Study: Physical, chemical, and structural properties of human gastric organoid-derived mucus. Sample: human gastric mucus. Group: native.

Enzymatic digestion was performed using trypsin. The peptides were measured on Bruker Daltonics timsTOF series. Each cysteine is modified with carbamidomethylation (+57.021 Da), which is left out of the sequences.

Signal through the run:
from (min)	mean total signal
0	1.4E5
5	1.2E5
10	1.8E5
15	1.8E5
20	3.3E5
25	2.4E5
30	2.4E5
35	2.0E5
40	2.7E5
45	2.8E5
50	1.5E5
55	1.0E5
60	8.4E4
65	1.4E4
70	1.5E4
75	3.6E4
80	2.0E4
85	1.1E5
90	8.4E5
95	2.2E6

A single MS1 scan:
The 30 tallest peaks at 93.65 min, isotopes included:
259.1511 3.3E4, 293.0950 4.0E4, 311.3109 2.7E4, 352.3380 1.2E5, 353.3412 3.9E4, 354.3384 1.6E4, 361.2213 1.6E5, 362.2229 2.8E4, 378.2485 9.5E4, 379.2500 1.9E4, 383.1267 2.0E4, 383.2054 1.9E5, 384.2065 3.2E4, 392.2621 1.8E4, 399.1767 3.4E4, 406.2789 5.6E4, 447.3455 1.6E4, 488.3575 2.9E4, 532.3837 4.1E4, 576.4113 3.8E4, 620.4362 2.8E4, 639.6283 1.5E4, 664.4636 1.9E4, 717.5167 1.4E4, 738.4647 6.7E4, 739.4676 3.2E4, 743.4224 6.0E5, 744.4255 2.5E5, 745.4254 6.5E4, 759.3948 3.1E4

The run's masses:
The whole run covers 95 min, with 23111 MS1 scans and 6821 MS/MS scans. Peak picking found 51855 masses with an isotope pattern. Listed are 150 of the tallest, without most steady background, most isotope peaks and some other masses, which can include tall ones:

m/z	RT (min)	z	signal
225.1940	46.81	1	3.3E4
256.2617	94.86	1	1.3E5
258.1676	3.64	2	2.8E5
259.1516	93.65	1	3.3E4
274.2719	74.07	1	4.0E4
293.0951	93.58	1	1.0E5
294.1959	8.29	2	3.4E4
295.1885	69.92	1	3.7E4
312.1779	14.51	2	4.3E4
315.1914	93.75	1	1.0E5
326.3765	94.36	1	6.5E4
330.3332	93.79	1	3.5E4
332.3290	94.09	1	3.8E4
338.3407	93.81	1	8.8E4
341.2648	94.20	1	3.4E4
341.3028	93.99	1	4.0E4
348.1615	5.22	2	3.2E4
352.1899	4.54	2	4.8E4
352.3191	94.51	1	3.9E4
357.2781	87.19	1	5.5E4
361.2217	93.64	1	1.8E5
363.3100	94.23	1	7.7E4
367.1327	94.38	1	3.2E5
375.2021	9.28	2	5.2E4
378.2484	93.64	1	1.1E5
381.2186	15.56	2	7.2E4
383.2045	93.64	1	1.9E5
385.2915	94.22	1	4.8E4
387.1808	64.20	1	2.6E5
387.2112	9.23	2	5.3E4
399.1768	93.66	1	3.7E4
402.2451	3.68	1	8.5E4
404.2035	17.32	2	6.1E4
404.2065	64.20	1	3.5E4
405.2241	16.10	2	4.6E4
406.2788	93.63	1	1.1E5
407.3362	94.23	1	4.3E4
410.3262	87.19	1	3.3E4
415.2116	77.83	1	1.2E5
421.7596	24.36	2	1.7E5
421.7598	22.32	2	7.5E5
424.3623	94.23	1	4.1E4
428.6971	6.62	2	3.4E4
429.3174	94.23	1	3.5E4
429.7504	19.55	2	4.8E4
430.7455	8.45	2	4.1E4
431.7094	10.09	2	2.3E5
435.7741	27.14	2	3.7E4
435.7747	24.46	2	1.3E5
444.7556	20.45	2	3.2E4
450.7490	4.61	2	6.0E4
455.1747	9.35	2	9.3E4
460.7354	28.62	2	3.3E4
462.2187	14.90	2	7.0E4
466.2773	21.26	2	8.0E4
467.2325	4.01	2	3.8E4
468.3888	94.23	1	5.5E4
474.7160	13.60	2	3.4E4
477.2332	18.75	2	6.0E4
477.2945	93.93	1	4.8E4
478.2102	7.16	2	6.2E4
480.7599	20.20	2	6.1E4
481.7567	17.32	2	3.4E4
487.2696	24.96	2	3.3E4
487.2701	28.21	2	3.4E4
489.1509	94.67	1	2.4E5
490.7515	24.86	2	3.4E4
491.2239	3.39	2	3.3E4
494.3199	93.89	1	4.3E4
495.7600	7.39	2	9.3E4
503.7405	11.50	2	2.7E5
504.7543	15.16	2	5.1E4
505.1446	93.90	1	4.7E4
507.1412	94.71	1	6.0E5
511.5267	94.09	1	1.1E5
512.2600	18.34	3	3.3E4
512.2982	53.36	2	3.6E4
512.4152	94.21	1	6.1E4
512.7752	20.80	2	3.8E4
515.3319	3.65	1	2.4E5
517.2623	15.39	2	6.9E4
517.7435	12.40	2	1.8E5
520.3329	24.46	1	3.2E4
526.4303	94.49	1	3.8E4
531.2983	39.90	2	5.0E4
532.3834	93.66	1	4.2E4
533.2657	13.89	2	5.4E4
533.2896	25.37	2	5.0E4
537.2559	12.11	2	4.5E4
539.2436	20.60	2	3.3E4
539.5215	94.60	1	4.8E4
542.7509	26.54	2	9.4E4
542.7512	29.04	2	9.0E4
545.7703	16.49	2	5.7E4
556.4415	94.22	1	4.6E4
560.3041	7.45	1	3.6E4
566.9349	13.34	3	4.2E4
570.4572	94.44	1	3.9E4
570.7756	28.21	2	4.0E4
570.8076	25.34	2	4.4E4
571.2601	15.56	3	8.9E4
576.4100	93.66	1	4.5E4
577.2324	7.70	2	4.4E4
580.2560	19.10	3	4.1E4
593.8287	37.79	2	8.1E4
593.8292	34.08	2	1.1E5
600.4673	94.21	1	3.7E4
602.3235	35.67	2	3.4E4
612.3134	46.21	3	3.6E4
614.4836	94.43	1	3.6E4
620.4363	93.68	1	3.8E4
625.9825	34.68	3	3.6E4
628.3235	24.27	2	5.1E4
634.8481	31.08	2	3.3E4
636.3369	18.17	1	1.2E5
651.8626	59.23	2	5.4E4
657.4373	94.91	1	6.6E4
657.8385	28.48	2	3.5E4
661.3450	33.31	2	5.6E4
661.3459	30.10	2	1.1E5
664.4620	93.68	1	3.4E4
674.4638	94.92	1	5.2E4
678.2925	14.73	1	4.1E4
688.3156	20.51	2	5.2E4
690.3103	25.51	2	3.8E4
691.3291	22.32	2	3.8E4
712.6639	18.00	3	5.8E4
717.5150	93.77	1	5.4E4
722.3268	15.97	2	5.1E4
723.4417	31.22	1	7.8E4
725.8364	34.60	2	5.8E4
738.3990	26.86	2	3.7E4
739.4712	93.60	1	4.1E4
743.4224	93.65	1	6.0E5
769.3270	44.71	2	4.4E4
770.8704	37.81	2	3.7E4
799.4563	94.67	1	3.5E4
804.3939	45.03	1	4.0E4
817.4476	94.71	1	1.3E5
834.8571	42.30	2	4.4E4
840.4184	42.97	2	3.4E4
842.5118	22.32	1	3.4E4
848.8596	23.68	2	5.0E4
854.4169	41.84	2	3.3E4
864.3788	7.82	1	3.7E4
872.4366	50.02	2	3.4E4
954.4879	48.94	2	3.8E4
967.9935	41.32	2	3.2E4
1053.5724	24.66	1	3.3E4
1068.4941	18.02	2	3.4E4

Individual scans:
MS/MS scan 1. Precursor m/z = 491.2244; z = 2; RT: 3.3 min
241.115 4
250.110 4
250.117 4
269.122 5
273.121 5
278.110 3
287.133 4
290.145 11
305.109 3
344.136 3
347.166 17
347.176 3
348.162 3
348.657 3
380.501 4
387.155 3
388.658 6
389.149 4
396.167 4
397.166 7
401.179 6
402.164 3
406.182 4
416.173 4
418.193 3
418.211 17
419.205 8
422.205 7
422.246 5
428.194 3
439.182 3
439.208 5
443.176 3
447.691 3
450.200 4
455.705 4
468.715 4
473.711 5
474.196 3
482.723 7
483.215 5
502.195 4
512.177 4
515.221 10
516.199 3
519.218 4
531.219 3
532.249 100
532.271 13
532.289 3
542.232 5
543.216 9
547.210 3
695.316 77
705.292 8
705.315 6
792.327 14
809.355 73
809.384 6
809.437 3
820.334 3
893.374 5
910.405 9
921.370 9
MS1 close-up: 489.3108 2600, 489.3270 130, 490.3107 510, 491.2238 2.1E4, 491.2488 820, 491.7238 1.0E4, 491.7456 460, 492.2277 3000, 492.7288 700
Match: ATNYNAGDR
Posterior probability: 99%
Protein: Lysozyme C (LYZ, P61626)
Annotated peaks: 290.145 is y_2, 347.166 is y_3, 418.211 is y_4, 532.249 is y_5, 695.316 is y_6, 348.162 is y_6²⁺, 809.355 is y_7, 910.405 is y_8, 455.705 is y_8²⁺, 287.133 is b_3, 450.200 is b_4, 273.121 is y_2-NH3, 401.179 is y_4-NH3, 515.221 is y_5-NH3, 792.327 is y_7-NH3, 893.374 is y_8-NH3, 269.122 is b_3-H2O, 547.210 is b_5-NH3, 422.205 is a_4

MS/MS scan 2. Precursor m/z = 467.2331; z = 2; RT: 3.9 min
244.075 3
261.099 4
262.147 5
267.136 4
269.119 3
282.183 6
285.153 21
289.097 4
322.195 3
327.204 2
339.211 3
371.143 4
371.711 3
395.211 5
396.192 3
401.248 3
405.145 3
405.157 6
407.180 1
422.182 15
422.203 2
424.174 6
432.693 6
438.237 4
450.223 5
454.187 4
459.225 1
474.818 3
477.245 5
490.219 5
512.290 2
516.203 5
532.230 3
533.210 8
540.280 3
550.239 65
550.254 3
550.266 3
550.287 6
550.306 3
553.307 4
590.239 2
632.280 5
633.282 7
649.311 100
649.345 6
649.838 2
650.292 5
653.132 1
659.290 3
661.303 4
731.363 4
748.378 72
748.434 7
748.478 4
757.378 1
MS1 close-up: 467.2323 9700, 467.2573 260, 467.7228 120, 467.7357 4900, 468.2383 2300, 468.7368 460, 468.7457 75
Match: GQVVQCSR
Posterior probability: 99%
Protein: Mucin-5AC (MUC5AC, P98088)
Annotated peaks: 262.147 is y_2, 422.182 is y_3, 550.239 is y_4, 649.311 is y_5, 748.378 is y_6, 285.153 is b_3, 512.290 is b_5, 405.157 is y_3-NH3, 532.230 is y_4-H2O, 533.210 is y_4-NH3, 632.280 is y_5-NH3, 731.363 is y_6-NH3, 289.097 is internal QC, 327.204 is internal QVV

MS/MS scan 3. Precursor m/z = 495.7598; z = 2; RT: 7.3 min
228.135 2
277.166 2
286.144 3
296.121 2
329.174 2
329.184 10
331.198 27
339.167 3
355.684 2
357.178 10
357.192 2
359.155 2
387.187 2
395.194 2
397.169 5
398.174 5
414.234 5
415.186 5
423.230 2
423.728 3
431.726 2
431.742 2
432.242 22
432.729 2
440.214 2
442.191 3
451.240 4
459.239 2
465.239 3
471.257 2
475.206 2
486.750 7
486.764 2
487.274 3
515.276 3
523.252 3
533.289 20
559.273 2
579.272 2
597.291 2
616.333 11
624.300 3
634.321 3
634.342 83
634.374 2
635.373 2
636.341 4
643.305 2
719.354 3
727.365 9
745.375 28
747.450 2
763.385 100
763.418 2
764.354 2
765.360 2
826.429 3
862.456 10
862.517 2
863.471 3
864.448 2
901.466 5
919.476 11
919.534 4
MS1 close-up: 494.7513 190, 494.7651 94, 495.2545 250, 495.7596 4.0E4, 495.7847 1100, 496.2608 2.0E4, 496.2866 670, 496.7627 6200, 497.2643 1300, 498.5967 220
Match: AGVETTTPSK
Posterior probability: 99%
Protein: Immunoglobulin lambda constant 2 (IGLC2, P0DOY2) (or a close relative)
Annotated peaks: 331.198 is y_3, 432.242 is y_4, 533.289 is y_5, 634.342 is y_6, 763.385 is y_7, 862.456 is y_8, 431.726 is y_8²⁺, 919.476 is y_9, 228.135 is b_3, 357.178 is b_4, 559.273 is b_6, 414.234 is y_4-H2O, 616.333 is y_6-H2O, 745.375 is y_7-H2O, 901.466 is y_9-H2O, 451.240 is y_9-H2O²⁺, 339.167 is b_4-H2O, 440.214 is b_5-H2O, 329.184 is a_4, 486.750 is p-H2O²⁺, 387.187 is internal GVET

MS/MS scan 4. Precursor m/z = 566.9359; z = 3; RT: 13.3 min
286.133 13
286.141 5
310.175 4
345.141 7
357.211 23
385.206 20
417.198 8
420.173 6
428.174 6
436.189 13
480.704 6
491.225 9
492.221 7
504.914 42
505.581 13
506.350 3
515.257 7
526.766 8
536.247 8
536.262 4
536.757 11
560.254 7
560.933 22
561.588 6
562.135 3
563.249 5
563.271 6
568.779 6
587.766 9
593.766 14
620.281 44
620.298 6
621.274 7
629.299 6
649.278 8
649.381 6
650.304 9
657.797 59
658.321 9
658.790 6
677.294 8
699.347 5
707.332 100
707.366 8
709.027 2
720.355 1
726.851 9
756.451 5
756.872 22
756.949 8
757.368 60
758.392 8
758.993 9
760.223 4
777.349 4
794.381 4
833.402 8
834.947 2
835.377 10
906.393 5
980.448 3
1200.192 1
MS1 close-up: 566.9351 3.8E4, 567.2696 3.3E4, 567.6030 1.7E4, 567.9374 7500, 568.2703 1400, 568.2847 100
Match: GEVVENTHNVGAGGCAK
Posterior probability: 99%
Protein: Gastrokine-2 (GKN2, Q86XP6)
Annotated peaks: 492.221 is y_5, 563.271 is y_6, 620.281 is y_7, 833.402 is y_9, 417.198 is y_9²⁺, 536.247 is y_11²⁺, 657.797 is y_13²⁺, 707.332 is y_14²⁺, 756.872 is y_15²⁺, 504.914 is y_15³⁺, 286.141 is b_3, 385.206 is b_4, 980.448 is b_9, 568.779 is b_11²⁺, 649.278 is y_13-NH3²⁺, 560.254 is b_11-NH3²⁺, 357.211 is a_4, 560.933 is p-H2O³⁺, 345.141 is internal ENT

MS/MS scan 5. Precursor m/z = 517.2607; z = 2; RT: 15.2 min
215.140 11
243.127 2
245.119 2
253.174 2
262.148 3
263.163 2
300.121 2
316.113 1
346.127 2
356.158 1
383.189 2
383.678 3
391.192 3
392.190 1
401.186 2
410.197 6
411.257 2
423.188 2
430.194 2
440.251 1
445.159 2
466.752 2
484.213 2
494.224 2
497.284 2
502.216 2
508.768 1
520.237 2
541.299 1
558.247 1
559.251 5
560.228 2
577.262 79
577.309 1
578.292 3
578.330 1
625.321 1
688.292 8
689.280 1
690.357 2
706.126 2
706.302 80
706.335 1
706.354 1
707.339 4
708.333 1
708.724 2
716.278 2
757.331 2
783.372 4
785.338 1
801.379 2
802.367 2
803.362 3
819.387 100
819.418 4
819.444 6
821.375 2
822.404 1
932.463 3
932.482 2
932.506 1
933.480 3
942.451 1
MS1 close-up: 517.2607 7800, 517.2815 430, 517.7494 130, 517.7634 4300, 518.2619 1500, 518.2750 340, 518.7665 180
Match: TLLEGEESR
Posterior probability: 99%
Protein: Keratin, type II cytoskeletal 1 (KRT1, P04264) (or a close relative), a common contaminant
Annotated peaks: 391.192 is y_3, 520.237 is y_4, 577.262 is y_5, 706.302 is y_6, 819.387 is y_7, 410.197 is y_7²⁺, 932.463 is y_8, 215.140 is b_2, 559.251 is y_5-H2O, 560.228 is y_5-NH3, 688.292 is y_6-H2O, 689.280 is y_6-NH3, 801.379 is y_7-H2O, 802.367 is y_7-NH3, 625.321 is b_6-H2O, 316.113 is internal EGE, 346.127 is internal EES, 445.159 is internal EGEE

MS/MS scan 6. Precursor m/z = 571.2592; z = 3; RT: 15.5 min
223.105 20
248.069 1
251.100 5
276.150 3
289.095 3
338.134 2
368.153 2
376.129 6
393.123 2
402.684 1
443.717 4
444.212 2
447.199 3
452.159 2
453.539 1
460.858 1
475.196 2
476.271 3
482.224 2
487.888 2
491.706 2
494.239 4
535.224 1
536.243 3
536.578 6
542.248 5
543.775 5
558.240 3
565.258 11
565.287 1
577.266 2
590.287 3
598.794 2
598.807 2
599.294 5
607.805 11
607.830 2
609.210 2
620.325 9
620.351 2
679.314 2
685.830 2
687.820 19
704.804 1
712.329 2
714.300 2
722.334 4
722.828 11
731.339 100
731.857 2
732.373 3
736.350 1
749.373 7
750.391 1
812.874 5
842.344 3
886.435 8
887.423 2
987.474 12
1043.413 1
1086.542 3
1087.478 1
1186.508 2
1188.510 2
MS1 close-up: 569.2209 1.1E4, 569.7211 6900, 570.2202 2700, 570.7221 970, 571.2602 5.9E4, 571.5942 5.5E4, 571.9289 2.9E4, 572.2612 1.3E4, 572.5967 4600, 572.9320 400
Match: SYSCQVTHEGSTVEK
Posterior probability: 99%
Protein: Immunoglobulin lambda-1 light chain (P0DOX8) (or a close relative)
Annotated peaks: 476.271 is y_4, 620.325 is y_6, 749.373 is y_7, 886.435 is y_8, 443.717 is y_8²⁺, 987.474 is y_9, 494.239 is y_9²⁺, 1086.542 is y_10, 543.775 is y_10²⁺, 607.805 is y_11²⁺, 687.820 is y_12²⁺, 731.339 is y_13²⁺, 812.874 is y_14²⁺, 542.248 is y_14³⁺, 251.100 is b_2, 338.134 is b_3, 598.794 is y_11-H2O²⁺, 599.294 is y_11-NH3²⁺, 679.314 is y_12-NH3²⁺, 722.334 is y_13-H2O²⁺, 722.828 is y_13-NH3²⁺, 223.105 is a_2, 565.258 is p-H2O³⁺, 248.069 is internal SC, 289.095 is internal CQ, 376.129 is internal SCQ, 475.196 is internal SCQV

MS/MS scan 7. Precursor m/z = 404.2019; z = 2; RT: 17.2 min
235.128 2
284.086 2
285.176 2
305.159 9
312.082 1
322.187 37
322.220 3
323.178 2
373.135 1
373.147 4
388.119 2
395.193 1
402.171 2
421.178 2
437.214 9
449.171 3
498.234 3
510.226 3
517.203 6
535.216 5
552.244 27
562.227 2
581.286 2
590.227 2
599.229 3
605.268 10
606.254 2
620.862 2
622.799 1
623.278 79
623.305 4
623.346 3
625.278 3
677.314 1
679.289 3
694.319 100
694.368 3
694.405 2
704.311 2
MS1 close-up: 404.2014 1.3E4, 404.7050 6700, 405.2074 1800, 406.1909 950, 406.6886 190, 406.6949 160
Match: LAADDFR
Posterior probability: 99%
Protein: Keratin, type I cytoskeletal 19 (KRT19, P08727) (or a close relative)
Annotated peaks: 322.187 is y_2, 437.214 is y_3, 552.244 is y_4, 623.278 is y_5, 694.319 is y_6, 305.159 is y_2-NH3, 535.216 is y_4-NH3, 605.268 is y_5-H2O, 606.254 is y_5-NH3, 373.135 is internal AADD

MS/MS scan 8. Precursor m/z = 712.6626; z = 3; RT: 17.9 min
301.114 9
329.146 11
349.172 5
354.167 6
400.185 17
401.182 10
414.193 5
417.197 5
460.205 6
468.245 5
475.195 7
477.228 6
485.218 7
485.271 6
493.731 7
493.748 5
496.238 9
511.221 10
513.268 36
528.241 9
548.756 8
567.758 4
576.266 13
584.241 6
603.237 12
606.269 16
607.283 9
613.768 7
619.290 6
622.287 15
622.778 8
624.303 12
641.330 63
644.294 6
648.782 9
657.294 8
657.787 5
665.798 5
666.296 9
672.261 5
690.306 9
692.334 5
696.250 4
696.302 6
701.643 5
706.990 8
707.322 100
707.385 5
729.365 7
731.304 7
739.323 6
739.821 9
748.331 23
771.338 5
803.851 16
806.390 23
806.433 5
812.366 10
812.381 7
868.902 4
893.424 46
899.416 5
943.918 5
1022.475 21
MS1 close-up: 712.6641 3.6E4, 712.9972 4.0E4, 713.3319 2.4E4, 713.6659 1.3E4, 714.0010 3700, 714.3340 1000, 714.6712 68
Match: VDNALQSGNSQESVTEQDSK
Posterior probability: 99%
Protein: Immunoglobulin kappa light chain (P0DOX7) (or a close relative)
Annotated peaks: 349.172 is y_3, 477.228 is y_4, 606.269 is y_5, 707.322 is y_6, 354.167 is y_6²⁺, 806.390 is y_7, 893.424 is y_8, 1022.475 is y_9, 619.290 is y_11²⁺, 748.331 is y_14²⁺, 812.366 is y_15²⁺, 868.902 is y_16²⁺, 329.146 is b_3, 400.185 is b_4, 513.268 is b_5, 641.330 is b_6, 899.416 is b_9, 460.205 is y_4-NH3, 690.306 is y_6-NH3, 696.302 is y_13-NH3²⁺, 739.323 is y_14-H2O²⁺, 739.821 is y_14-NH3²⁺, 803.851 is y_15-NH3²⁺, 496.238 is b_5-NH3, 624.303 is b_6-NH3, 485.271 is a_5, 706.990 is p-NH3³⁺, 301.114 is internal DNA, 417.197 is internal ESVT

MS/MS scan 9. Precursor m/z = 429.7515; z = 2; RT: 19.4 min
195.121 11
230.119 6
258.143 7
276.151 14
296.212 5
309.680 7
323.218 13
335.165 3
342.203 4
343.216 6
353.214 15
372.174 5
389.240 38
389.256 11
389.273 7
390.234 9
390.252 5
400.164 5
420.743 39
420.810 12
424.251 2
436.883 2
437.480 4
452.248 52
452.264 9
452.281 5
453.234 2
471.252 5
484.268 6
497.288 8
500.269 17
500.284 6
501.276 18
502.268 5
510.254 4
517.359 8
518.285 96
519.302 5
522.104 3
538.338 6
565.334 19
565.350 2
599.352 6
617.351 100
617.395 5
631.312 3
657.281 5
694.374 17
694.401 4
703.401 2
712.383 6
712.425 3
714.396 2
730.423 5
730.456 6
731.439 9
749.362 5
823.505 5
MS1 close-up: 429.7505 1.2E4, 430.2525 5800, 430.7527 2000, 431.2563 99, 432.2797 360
Match: QLVEIEK
Posterior probability: 99%
Protein: Haptoglobin (HP, P00738) (or a close relative)
Annotated peaks: 276.151 is y_2, 389.240 is y_3, 518.285 is y_4, 617.351 is y_5, 730.423 is y_6, 712.383 is b_6, 258.143 is y_2-H2O, 500.269 is y_4-H2O, 599.352 is y_5-H2O, 712.425 is y_6-H2O, 452.248 is b_4-H2O, 453.234 is b_4-NH3, 565.334 is b_5-H2O, 694.374 is b_6-H2O, 420.743 is p-H2O²⁺, 342.203 is internal LVE, 372.174 is internal EIE

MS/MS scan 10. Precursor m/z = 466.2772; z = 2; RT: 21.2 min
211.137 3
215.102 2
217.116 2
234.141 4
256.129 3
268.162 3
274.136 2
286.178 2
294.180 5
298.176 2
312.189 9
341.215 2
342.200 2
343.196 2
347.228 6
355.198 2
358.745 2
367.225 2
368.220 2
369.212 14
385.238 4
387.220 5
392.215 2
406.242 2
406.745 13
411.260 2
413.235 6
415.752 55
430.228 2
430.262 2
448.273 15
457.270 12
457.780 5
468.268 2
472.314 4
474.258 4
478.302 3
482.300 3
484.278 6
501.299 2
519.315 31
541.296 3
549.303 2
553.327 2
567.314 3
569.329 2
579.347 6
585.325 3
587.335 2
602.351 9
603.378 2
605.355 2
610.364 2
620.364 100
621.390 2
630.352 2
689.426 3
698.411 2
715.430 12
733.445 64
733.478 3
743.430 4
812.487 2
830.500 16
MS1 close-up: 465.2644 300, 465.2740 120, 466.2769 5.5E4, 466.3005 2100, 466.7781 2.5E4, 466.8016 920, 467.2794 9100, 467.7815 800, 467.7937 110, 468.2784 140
Match: TPLTATLSK
Posterior probability: 99%
Protein: Immunoglobulin heavy constant alpha 1 (IGHA1, P01876)
Annotated peaks: 234.141 is y_2, 347.228 is y_3, 448.273 is y_4, 519.315 is y_5, 620.364 is y_6, 733.445 is y_7, 367.225 is y_7²⁺, 830.500 is y_8, 415.752 is y_8²⁺, 312.189 is b_3, 413.235 is b_4, 484.278 is b_5, 585.325 is b_6, 698.411 is b_7, 217.116 is y_2-NH3, 430.262 is y_4-H2O, 501.299 is y_5-H2O, 602.351 is y_6-H2O, 715.430 is y_7-H2O, 812.487 is y_8-H2O, 406.745 is y_8-H2O²⁺, 294.180 is b_3-H2O, 567.314 is b_6-H2O, 457.270 is p-H2O²⁺, 286.178 is internal LTA, 387.220 is internal LTAT

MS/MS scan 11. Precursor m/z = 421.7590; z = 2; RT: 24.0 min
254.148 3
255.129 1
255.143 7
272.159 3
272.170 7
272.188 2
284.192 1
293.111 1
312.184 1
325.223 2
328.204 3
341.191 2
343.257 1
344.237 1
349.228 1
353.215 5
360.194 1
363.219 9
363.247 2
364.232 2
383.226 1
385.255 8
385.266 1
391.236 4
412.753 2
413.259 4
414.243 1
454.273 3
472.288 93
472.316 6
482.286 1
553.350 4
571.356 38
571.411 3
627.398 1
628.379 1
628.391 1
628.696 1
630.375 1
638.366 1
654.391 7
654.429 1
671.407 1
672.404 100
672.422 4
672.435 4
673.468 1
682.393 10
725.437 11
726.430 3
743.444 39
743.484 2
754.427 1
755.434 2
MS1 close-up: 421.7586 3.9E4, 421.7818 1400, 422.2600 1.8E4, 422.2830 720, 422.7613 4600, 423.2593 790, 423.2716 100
Match: VATVSLPR
Posterior probability: 99%
Protein: Trypsin (P00761, Sus scrofa)
Annotated peaks: 272.170 is y_2, 385.255 is y_3, 472.288 is y_4, 571.356 is y_5, 672.404 is y_6, 743.444 is y_7, 272.159 is b_3, 255.143 is y_2-NH3, 454.273 is y_4-H2O, 553.350 is y_5-H2O, 654.391 is y_6-H2O, 725.437 is y_7-H2O, 363.219 is y_7-H2O²⁺, 254.148 is b_3-H2O, 353.215 is b_4-H2O, 412.753 is p-H2O²⁺

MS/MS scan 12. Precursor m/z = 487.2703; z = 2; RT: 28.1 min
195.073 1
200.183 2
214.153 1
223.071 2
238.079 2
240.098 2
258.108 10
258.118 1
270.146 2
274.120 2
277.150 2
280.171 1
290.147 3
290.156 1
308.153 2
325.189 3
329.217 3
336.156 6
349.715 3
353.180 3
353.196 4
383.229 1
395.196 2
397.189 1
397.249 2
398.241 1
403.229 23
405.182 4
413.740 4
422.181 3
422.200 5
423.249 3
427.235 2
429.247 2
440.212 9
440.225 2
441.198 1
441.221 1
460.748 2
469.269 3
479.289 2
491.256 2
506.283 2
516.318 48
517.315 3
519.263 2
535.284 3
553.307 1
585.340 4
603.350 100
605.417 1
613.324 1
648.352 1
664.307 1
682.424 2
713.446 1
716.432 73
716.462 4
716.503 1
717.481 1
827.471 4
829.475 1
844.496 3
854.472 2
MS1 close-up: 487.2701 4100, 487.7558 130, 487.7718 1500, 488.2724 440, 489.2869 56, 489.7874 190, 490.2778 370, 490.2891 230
Match: EQLSLLDR
Posterior probability: 99%
Protein: Alpha-1-antichymotrypsin (SERPINA3, P01011)
Annotated peaks: 290.147 is y_2, 403.229 is y_3, 516.318 is y_4, 603.350 is y_5, 716.432 is y_6, 844.496 is y_7, 258.108 is b_2, 585.340 is y_5-H2O, 349.715 is y_6-H2O²⁺, 827.471 is y_7-NH3, 413.740 is y_7-H2O²⁺, 240.098 is b_2-H2O, 353.180 is b_3-H2O, 440.212 is b_4-H2O, 441.198 is b_4-NH3, 553.307 is b_5-H2O

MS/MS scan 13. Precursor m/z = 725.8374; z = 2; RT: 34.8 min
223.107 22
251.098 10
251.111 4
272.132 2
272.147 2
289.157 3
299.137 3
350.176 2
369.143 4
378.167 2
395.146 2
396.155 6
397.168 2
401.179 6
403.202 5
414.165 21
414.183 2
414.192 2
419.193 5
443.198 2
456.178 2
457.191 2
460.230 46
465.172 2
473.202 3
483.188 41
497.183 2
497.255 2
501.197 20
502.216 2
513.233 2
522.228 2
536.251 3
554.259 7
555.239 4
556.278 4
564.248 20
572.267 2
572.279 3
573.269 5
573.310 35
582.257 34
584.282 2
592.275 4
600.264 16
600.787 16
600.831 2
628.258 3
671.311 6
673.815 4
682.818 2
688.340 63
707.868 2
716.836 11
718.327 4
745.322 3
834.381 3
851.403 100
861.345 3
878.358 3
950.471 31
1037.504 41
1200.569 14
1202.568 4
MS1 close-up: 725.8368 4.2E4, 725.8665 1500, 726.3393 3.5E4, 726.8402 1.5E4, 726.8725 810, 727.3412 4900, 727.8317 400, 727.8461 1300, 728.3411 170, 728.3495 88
Match: SYYSVYDLGNNR
Posterior probability: 99%
Protein: Gastricsin (PGC, P20142)
Annotated peaks: 289.157 is y_2, 403.202 is y_3, 460.230 is y_4, 573.310 is y_5, 688.340 is y_6, 851.403 is y_7, 950.471 is y_8, 1037.504 is y_9, 1200.569 is y_10, 600.787 is y_10²⁺, 251.098 is b_2, 414.165 is b_3, 501.197 is b_4, 600.264 is b_5, 878.358 is b_7, 272.132 is y_2-NH3, 443.198 is y_4-NH3, 556.278 is y_5-NH3, 671.311 is y_6-NH3, 834.381 is y_7-NH3, 592.275 is y_10-NH3²⁺, 673.815 is y_11-NH3²⁺, 396.155 is b_3-H2O, 483.188 is b_4-H2O, 582.257 is b_5-H2O, 745.322 is b_6-H2O, 223.107 is a_2, 473.202 is a_4, 716.836 is p-H2O²⁺, 378.167 is internal VYD, 513.233 is internal YYSV

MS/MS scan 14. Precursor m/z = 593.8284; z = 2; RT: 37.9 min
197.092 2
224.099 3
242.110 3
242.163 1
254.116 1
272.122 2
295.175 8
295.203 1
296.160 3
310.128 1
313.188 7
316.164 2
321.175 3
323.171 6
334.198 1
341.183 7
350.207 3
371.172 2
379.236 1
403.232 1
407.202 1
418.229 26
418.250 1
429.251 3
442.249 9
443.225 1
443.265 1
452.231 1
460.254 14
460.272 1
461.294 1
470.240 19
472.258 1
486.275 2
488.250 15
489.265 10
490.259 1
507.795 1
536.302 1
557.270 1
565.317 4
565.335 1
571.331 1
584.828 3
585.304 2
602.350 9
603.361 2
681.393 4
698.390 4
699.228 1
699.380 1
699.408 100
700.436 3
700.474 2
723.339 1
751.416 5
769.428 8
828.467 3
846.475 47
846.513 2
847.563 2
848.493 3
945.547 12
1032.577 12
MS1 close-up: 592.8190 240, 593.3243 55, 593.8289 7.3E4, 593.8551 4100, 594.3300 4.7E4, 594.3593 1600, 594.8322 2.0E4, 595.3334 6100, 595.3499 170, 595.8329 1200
Match: GPSVFPLAPSSK
Posterior probability: 99%
Protein: Immunoglobulin gamma-1 heavy chain (P0DOX5) (or a close relative)
Annotated peaks: 321.175 is y_3, 418.229 is y_4, 489.265 is y_5, 602.350 is y_6, 699.408 is y_7, 350.207 is y_7²⁺, 846.475 is y_8, 945.547 is y_9, 1032.577 is y_10, 565.317 is y_11²⁺, 242.110 is b_3, 341.183 is b_4, 488.250 is b_5, 585.304 is b_6, 698.390 is b_7, 769.428 is b_8, 681.393 is y_7-H2O, 828.467 is y_8-H2O, 507.795 is y_10-H2O²⁺, 224.099 is b_3-H2O, 323.171 is b_4-H2O, 470.240 is b_5-H2O, 751.416 is b_8-H2O, 313.188 is a_4, 460.254 is a_5, 584.828 is p-H2O²⁺, 379.236 is internal PLAP, 429.251 is internal FPLA

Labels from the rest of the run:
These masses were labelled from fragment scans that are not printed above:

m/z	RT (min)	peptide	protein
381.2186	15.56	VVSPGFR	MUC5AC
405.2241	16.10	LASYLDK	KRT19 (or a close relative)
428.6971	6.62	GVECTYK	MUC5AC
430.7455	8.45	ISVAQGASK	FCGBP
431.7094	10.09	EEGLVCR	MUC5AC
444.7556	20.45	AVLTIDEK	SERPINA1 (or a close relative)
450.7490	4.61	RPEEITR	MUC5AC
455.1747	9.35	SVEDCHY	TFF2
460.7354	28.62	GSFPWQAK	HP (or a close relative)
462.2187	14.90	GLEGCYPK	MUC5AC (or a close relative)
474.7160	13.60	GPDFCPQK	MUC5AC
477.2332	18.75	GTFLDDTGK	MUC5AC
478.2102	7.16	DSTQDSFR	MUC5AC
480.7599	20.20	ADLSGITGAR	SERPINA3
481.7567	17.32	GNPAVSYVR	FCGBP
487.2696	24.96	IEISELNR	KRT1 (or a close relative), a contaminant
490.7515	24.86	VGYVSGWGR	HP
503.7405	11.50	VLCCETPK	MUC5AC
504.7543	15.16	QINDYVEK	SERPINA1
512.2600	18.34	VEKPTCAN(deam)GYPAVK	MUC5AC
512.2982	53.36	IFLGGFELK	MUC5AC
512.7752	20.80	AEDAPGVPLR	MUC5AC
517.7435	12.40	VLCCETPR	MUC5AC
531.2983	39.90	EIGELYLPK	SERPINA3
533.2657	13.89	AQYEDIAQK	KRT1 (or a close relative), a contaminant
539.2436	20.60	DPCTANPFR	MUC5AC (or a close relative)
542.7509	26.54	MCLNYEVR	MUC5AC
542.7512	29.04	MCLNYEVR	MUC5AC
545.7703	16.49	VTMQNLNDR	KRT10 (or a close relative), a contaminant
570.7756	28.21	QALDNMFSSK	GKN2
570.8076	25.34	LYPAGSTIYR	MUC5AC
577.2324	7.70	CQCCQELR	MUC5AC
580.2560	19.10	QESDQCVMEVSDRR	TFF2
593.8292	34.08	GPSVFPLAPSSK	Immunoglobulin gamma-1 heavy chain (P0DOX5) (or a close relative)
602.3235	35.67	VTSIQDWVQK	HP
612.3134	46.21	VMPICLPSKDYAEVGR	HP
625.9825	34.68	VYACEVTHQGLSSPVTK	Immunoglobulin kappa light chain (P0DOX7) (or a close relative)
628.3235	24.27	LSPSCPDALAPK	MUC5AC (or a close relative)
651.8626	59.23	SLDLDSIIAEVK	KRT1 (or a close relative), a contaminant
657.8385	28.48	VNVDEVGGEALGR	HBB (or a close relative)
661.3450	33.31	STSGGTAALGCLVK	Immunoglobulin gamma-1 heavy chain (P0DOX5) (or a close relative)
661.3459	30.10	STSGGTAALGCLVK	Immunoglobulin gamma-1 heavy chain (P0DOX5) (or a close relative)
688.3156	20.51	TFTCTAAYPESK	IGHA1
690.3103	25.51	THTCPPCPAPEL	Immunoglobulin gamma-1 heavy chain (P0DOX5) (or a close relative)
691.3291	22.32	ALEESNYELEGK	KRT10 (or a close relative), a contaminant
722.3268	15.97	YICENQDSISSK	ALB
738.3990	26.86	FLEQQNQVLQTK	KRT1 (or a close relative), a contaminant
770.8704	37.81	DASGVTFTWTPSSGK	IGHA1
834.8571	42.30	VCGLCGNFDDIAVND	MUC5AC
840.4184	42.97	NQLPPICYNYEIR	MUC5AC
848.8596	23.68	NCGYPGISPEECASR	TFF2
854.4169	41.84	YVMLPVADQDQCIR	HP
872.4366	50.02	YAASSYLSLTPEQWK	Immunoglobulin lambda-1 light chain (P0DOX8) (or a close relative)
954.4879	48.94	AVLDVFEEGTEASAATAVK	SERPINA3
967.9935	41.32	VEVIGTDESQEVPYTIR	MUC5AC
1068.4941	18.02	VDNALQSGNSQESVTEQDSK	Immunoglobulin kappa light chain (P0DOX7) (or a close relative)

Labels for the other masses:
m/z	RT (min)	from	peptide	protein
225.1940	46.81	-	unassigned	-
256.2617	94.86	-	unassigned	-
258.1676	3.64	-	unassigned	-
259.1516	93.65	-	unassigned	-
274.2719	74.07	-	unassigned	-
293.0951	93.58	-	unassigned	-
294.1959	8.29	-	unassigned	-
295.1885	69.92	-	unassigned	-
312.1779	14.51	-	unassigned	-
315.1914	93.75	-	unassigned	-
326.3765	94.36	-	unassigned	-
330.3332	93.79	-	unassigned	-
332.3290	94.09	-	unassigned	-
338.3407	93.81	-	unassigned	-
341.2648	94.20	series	probably an ethoxylated polymer, in a series with steps of C2H4O	-
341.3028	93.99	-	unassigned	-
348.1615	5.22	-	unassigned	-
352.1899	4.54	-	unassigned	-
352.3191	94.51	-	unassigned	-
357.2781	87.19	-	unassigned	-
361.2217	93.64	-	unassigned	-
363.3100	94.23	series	probably an ethoxylated polymer, in a series with steps of C2H4O	-
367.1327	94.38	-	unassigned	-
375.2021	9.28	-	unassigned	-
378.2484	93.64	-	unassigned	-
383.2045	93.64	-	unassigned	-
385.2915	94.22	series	probably an ethoxylated polymer, in a series with steps of C2H4O	-
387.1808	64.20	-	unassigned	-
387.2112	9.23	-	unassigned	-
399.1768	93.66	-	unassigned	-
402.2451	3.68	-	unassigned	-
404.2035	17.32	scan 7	LAADDFR	KRT19 (or a close relative)
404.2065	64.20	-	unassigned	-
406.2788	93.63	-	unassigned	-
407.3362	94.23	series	probably an ethoxylated polymer, in a series with steps of C2H4O	-
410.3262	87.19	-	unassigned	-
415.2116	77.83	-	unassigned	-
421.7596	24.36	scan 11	VATVSLPR	Trypsin (P00761)
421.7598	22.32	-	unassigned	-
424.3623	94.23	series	probably an ethoxylated polymer, in a series with steps of C2H4O	-
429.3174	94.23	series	probably an ethoxylated polymer, in a series with steps of C2H4O	-
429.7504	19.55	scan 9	QLVEIEK	HP (or a close relative)
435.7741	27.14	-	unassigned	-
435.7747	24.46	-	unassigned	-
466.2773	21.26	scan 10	TPLTATLSK	IGHA1
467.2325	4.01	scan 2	GQVVQCSR	MUC5AC
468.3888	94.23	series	probably an ethoxylated polymer, in a series with steps of C2H4O	-
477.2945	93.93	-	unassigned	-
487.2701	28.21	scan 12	EQLSLLDR	SERPINA3
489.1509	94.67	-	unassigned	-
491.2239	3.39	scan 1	ATNYNAGDR	LYZ
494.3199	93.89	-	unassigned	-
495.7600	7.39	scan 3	AGVETTTPSK	IGLC2 (or a close relative)
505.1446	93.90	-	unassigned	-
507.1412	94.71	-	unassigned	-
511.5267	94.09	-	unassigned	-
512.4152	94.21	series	probably an ethoxylated polymer, in a series with steps of C2H4O	-
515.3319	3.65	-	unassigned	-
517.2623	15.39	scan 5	TLLEGEESR	KRT1 (or a close relative), a contaminant
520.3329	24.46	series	probably an ethoxylated polymer, in a series with steps of C2H4O	-
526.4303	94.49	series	probably an ethoxylated polymer, in a series with steps of C2H4O	-
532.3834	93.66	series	probably an ethoxylated polymer, in a series with steps of C2H4O	-
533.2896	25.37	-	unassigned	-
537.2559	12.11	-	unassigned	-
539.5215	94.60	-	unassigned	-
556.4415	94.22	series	probably an ethoxylated polymer, in a series with steps of C2H4O	-
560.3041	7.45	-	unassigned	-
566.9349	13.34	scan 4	GEVVENTHNVGAGGCAK	GKN2
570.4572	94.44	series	probably an ethoxylated polymer, in a series with steps of C2H4O	-
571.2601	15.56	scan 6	SYSCQVTHEGSTVEK	Immunoglobulin lambda-1 light chain (P0DOX8) (or a close relative)
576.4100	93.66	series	probably an ethoxylated polymer, in a series with steps of C2H4O	-
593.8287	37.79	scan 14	GPSVFPLAPSSK	Immunoglobulin gamma-1 heavy chain (P0DOX5) (or a close relative)
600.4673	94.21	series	probably an ethoxylated polymer, in a series with steps of C2H4O	-
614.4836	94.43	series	probably an ethoxylated polymer, in a series with steps of C2H4O	-
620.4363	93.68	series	probably an ethoxylated polymer, in a series with steps of C2H4O	-
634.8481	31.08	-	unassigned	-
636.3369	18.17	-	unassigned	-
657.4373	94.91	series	probably an ethoxylated polymer, in a series with steps of C2H4O	-
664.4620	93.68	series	probably an ethoxylated polymer, in a series with steps of C2H4O	-
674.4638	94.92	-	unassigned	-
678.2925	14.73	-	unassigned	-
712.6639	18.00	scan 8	VDNALQSGNSQESVTEQDSK	Immunoglobulin kappa light chain (P0DOX7) (or a close relative)
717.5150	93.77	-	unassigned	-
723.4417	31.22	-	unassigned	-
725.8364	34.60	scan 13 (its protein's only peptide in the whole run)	SYYSVYDLGNNR	PGC (rests on one peptide)
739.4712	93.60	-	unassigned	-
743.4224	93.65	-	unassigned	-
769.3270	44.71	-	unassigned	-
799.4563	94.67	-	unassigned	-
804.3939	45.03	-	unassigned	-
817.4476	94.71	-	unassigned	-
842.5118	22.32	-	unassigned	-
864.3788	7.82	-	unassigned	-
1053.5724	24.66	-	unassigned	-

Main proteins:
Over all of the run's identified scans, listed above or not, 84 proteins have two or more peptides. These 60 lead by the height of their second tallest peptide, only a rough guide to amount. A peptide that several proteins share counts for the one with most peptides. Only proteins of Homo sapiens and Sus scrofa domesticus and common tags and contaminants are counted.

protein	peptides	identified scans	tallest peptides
Mucin-5AC (MUC5AC, P98088)	129	687	2.7E5 2.3E5 2.0E5
Immunoglobulin gamma-1 heavy chain (P0DOX5)	10	70	1.1E5 1.1E5 3.8E4
Pepsin A-3 (PGA3, P0DJD8) (or a close relative)	3	19	3.0E5 9.6E4 8500
Keratin, type II cytoskeletal 1 (KRT1, P04264), a common contaminant	28	116	6.9E4 5.4E4 5.4E4
Immunoglobulin heavy constant alpha 1 (IGHA1, P01876)	15	94	8.0E4 5.2E4 3.7E4
Alpha-1-antichymotrypsin (SERPINA3, P01011)	17	86	6.1E4 5.0E4 3.8E4
Trefoil factor 2 (TFF2, Q03403)	8	51	9.3E4 5.0E4 4.1E4
Keratin, type I cytoskeletal 19 (KRT19, P08727)	9	22	6.1E4 4.6E4 6000
Gastrokine-2 (GKN2, Q86XP6)	7	44	4.2E4 4.0E4 2.8E4
Keratin, type I cytoskeletal 10 (KRT10, P13645), a common contaminant	22	95	5.7E4 3.8E4 2.4E4
Immunoglobulin kappa light chain (P0DOX7) (or a close relative)	11	176	5.8E4 3.7E4 3.6E4
Haptoglobin (HP, P00738)	18	121	4.8E4 3.6E4 3.4E4
IgGFc-binding protein (FCGBP, Q9Y6R7)	59	138	4.1E4 3.4E4 3.0E4
Immunoglobulin lambda-1 light chain (P0DOX8) (or a close relative)	7	48	8.9E4 3.4E4 2.5E4
Alpha-1-antitrypsin (SERPINA1, P01009)	18	63	5.1E4 3.2E4 2.9E4
Albumin (ALB, P02768)	25	55	5.1E4 3.1E4 2.2E4
Trypsin (P00761, Sus scrofa)	6	40	1.7E5 3.1E4 2.9E4
Lysozyme C (LYZ, P61626)	11	38	3.3E4 3.0E4 2.9E4
Leukocyte elastase inhibitor (SERPINB1, P30740)	17	46	2.8E4 2.4E4 2.3E4
Hemoglobin subunit beta (HBB, P68871)	12	85	3.5E4 2.2E4 2.2E4
Keratin, type II cytoskeletal 2 epidermal (KRT2, P35908), a common contaminant	20	40	2.6E4 2.2E4 2.1E4
Alpha-1-acid glycoprotein 1 (ORM1, P02763)	6	19	2.3E4 2.1E4 7600
Hemoglobin subunit alpha (HBA1, P69905)	8	29	2.5E4 2.0E4 2.0E4
Keratin, type I cytoskeletal 9 (KRT9, P35527), a common contaminant	20	51	2.7E4 1.9E4 1.9E4
Immunoglobulin lambda constant 2 (IGLC2, P0DOY2) (or a close relative)	3	34	9.3E4 1.9E4 1.6E4
Prostate stem cell antigen (PSCA, O43653)	4	9	2.2E4 1.8E4 4100
Ubiquitin-ribosomal protein eS31 fusion protein (RPS27A, P62979) (or a close relative)	4	11	1.8E4 1.6E4 1900
Cathepsin E (CTSE, P14091)	3	9	3.2E4 1.3E4 1800
Immunoglobulin heavy constant gamma 2 (IGHG2, P01859)	4	16	1.7E4 1.2E4 4100
Ribonuclease pancreatic (RNASE1, P07998)	7	22	1.4E4 1.0E4 5600
Actin, cytoplasmic 2 (ACTG1, P63261) (or a close relative)	9	24	1.2E4 9700 7700
Immunoglobulin kappa variable 3-20 (IGKV3-20, P01619)	4	13	1.0E4 9000 3700
Immunoglobulin alpha-2 heavy chain (P0DOX2)	3	9	1.1E4 8600 6400
Hemopexin (HPX, P02790)	5	8	8300 6700 3400
Cathepsin D (CTSD, P07339)	10	18	7800 6200 5200
Antithrombin-III (SERPINC1, P01008)	11	16	8400 6000 5900
Trefoil factor 1 (TFF1, P04155)	2	4	7200 5700
Serpin B6 (SERPINB6, P35237)	11	22	8300 5600 4900
Aldo-keto reductase family 1 member B10 (AKR1B10, O60218)	6	9	8100 5300 4600
CD63 antigen (CD63, P08962)	2	7	1.4E4 5300
Galectin-3-binding protein (LGALS3BP, Q08380)	5	7	7600 4800 3000
Fatty acid-binding protein 5 (FABP5, Q01469)	4	11	1.8E4 4700 4300
Mucin-1 (MUC1, P15941)	3	7	6000 4100 2600
Thioredoxin (TXN, P10599)	4	7	1.2E4 4000 4000
Plasma protease C1 inhibitor (SERPING1, P05155)	7	9	4200 3900 3100
Gastric triacylglycerol lipase (LIPF, P07098)	4	8	6600 3800 3000
Tropomyosin alpha-4 chain (TPM4, P67936)	8	13	8200 3700 3600
Keratin, type II cytoskeletal 5 (KRT5, P13647), a common contaminant	2	6	5600 3500
Serine protease 1 (PRSS1, P07477)	4	5	4700 3500 2500
Immunoglobulin kappa variable 4-1 (IGKV4-1, P06312)	3	4	3700 3500 1500
V-set and immunoglobulin domain-containing protein 2 (VSIG2, Q96IQ7)	2	6	3800 3300
Heat shock cognate 71 kDa protein (HSPA8, P11142) (or a close relative)	2	3	6500 3200
Protein S100-P (S100P, P25815)	2	3	5900 2900
Alpha-2-macroglobulin (A2M, P01023)	9	10	3000 2800 2600
Annexin A3 (ANXA3, P12429)	8	10	5800 2800 2600
Keratin, type I cytoskeletal 14 (KRT14, P02533), a common contaminant	4	4	3300 2500 1600
Endoplasmic reticulum chaperone BiP (HSPA5, P11021)	3	3	7500 2500 1900
Annexin A10 (ANXA10, Q9UJ72)	5	7	4500 2400 2000
NPC intracellular cholesterol transporter 2 (NPC2, P61916)	2	2	4400 2400
Ras-related protein Rab-1A (RAB1A, P62820) (or a close relative)	3	4	2400 2300 2100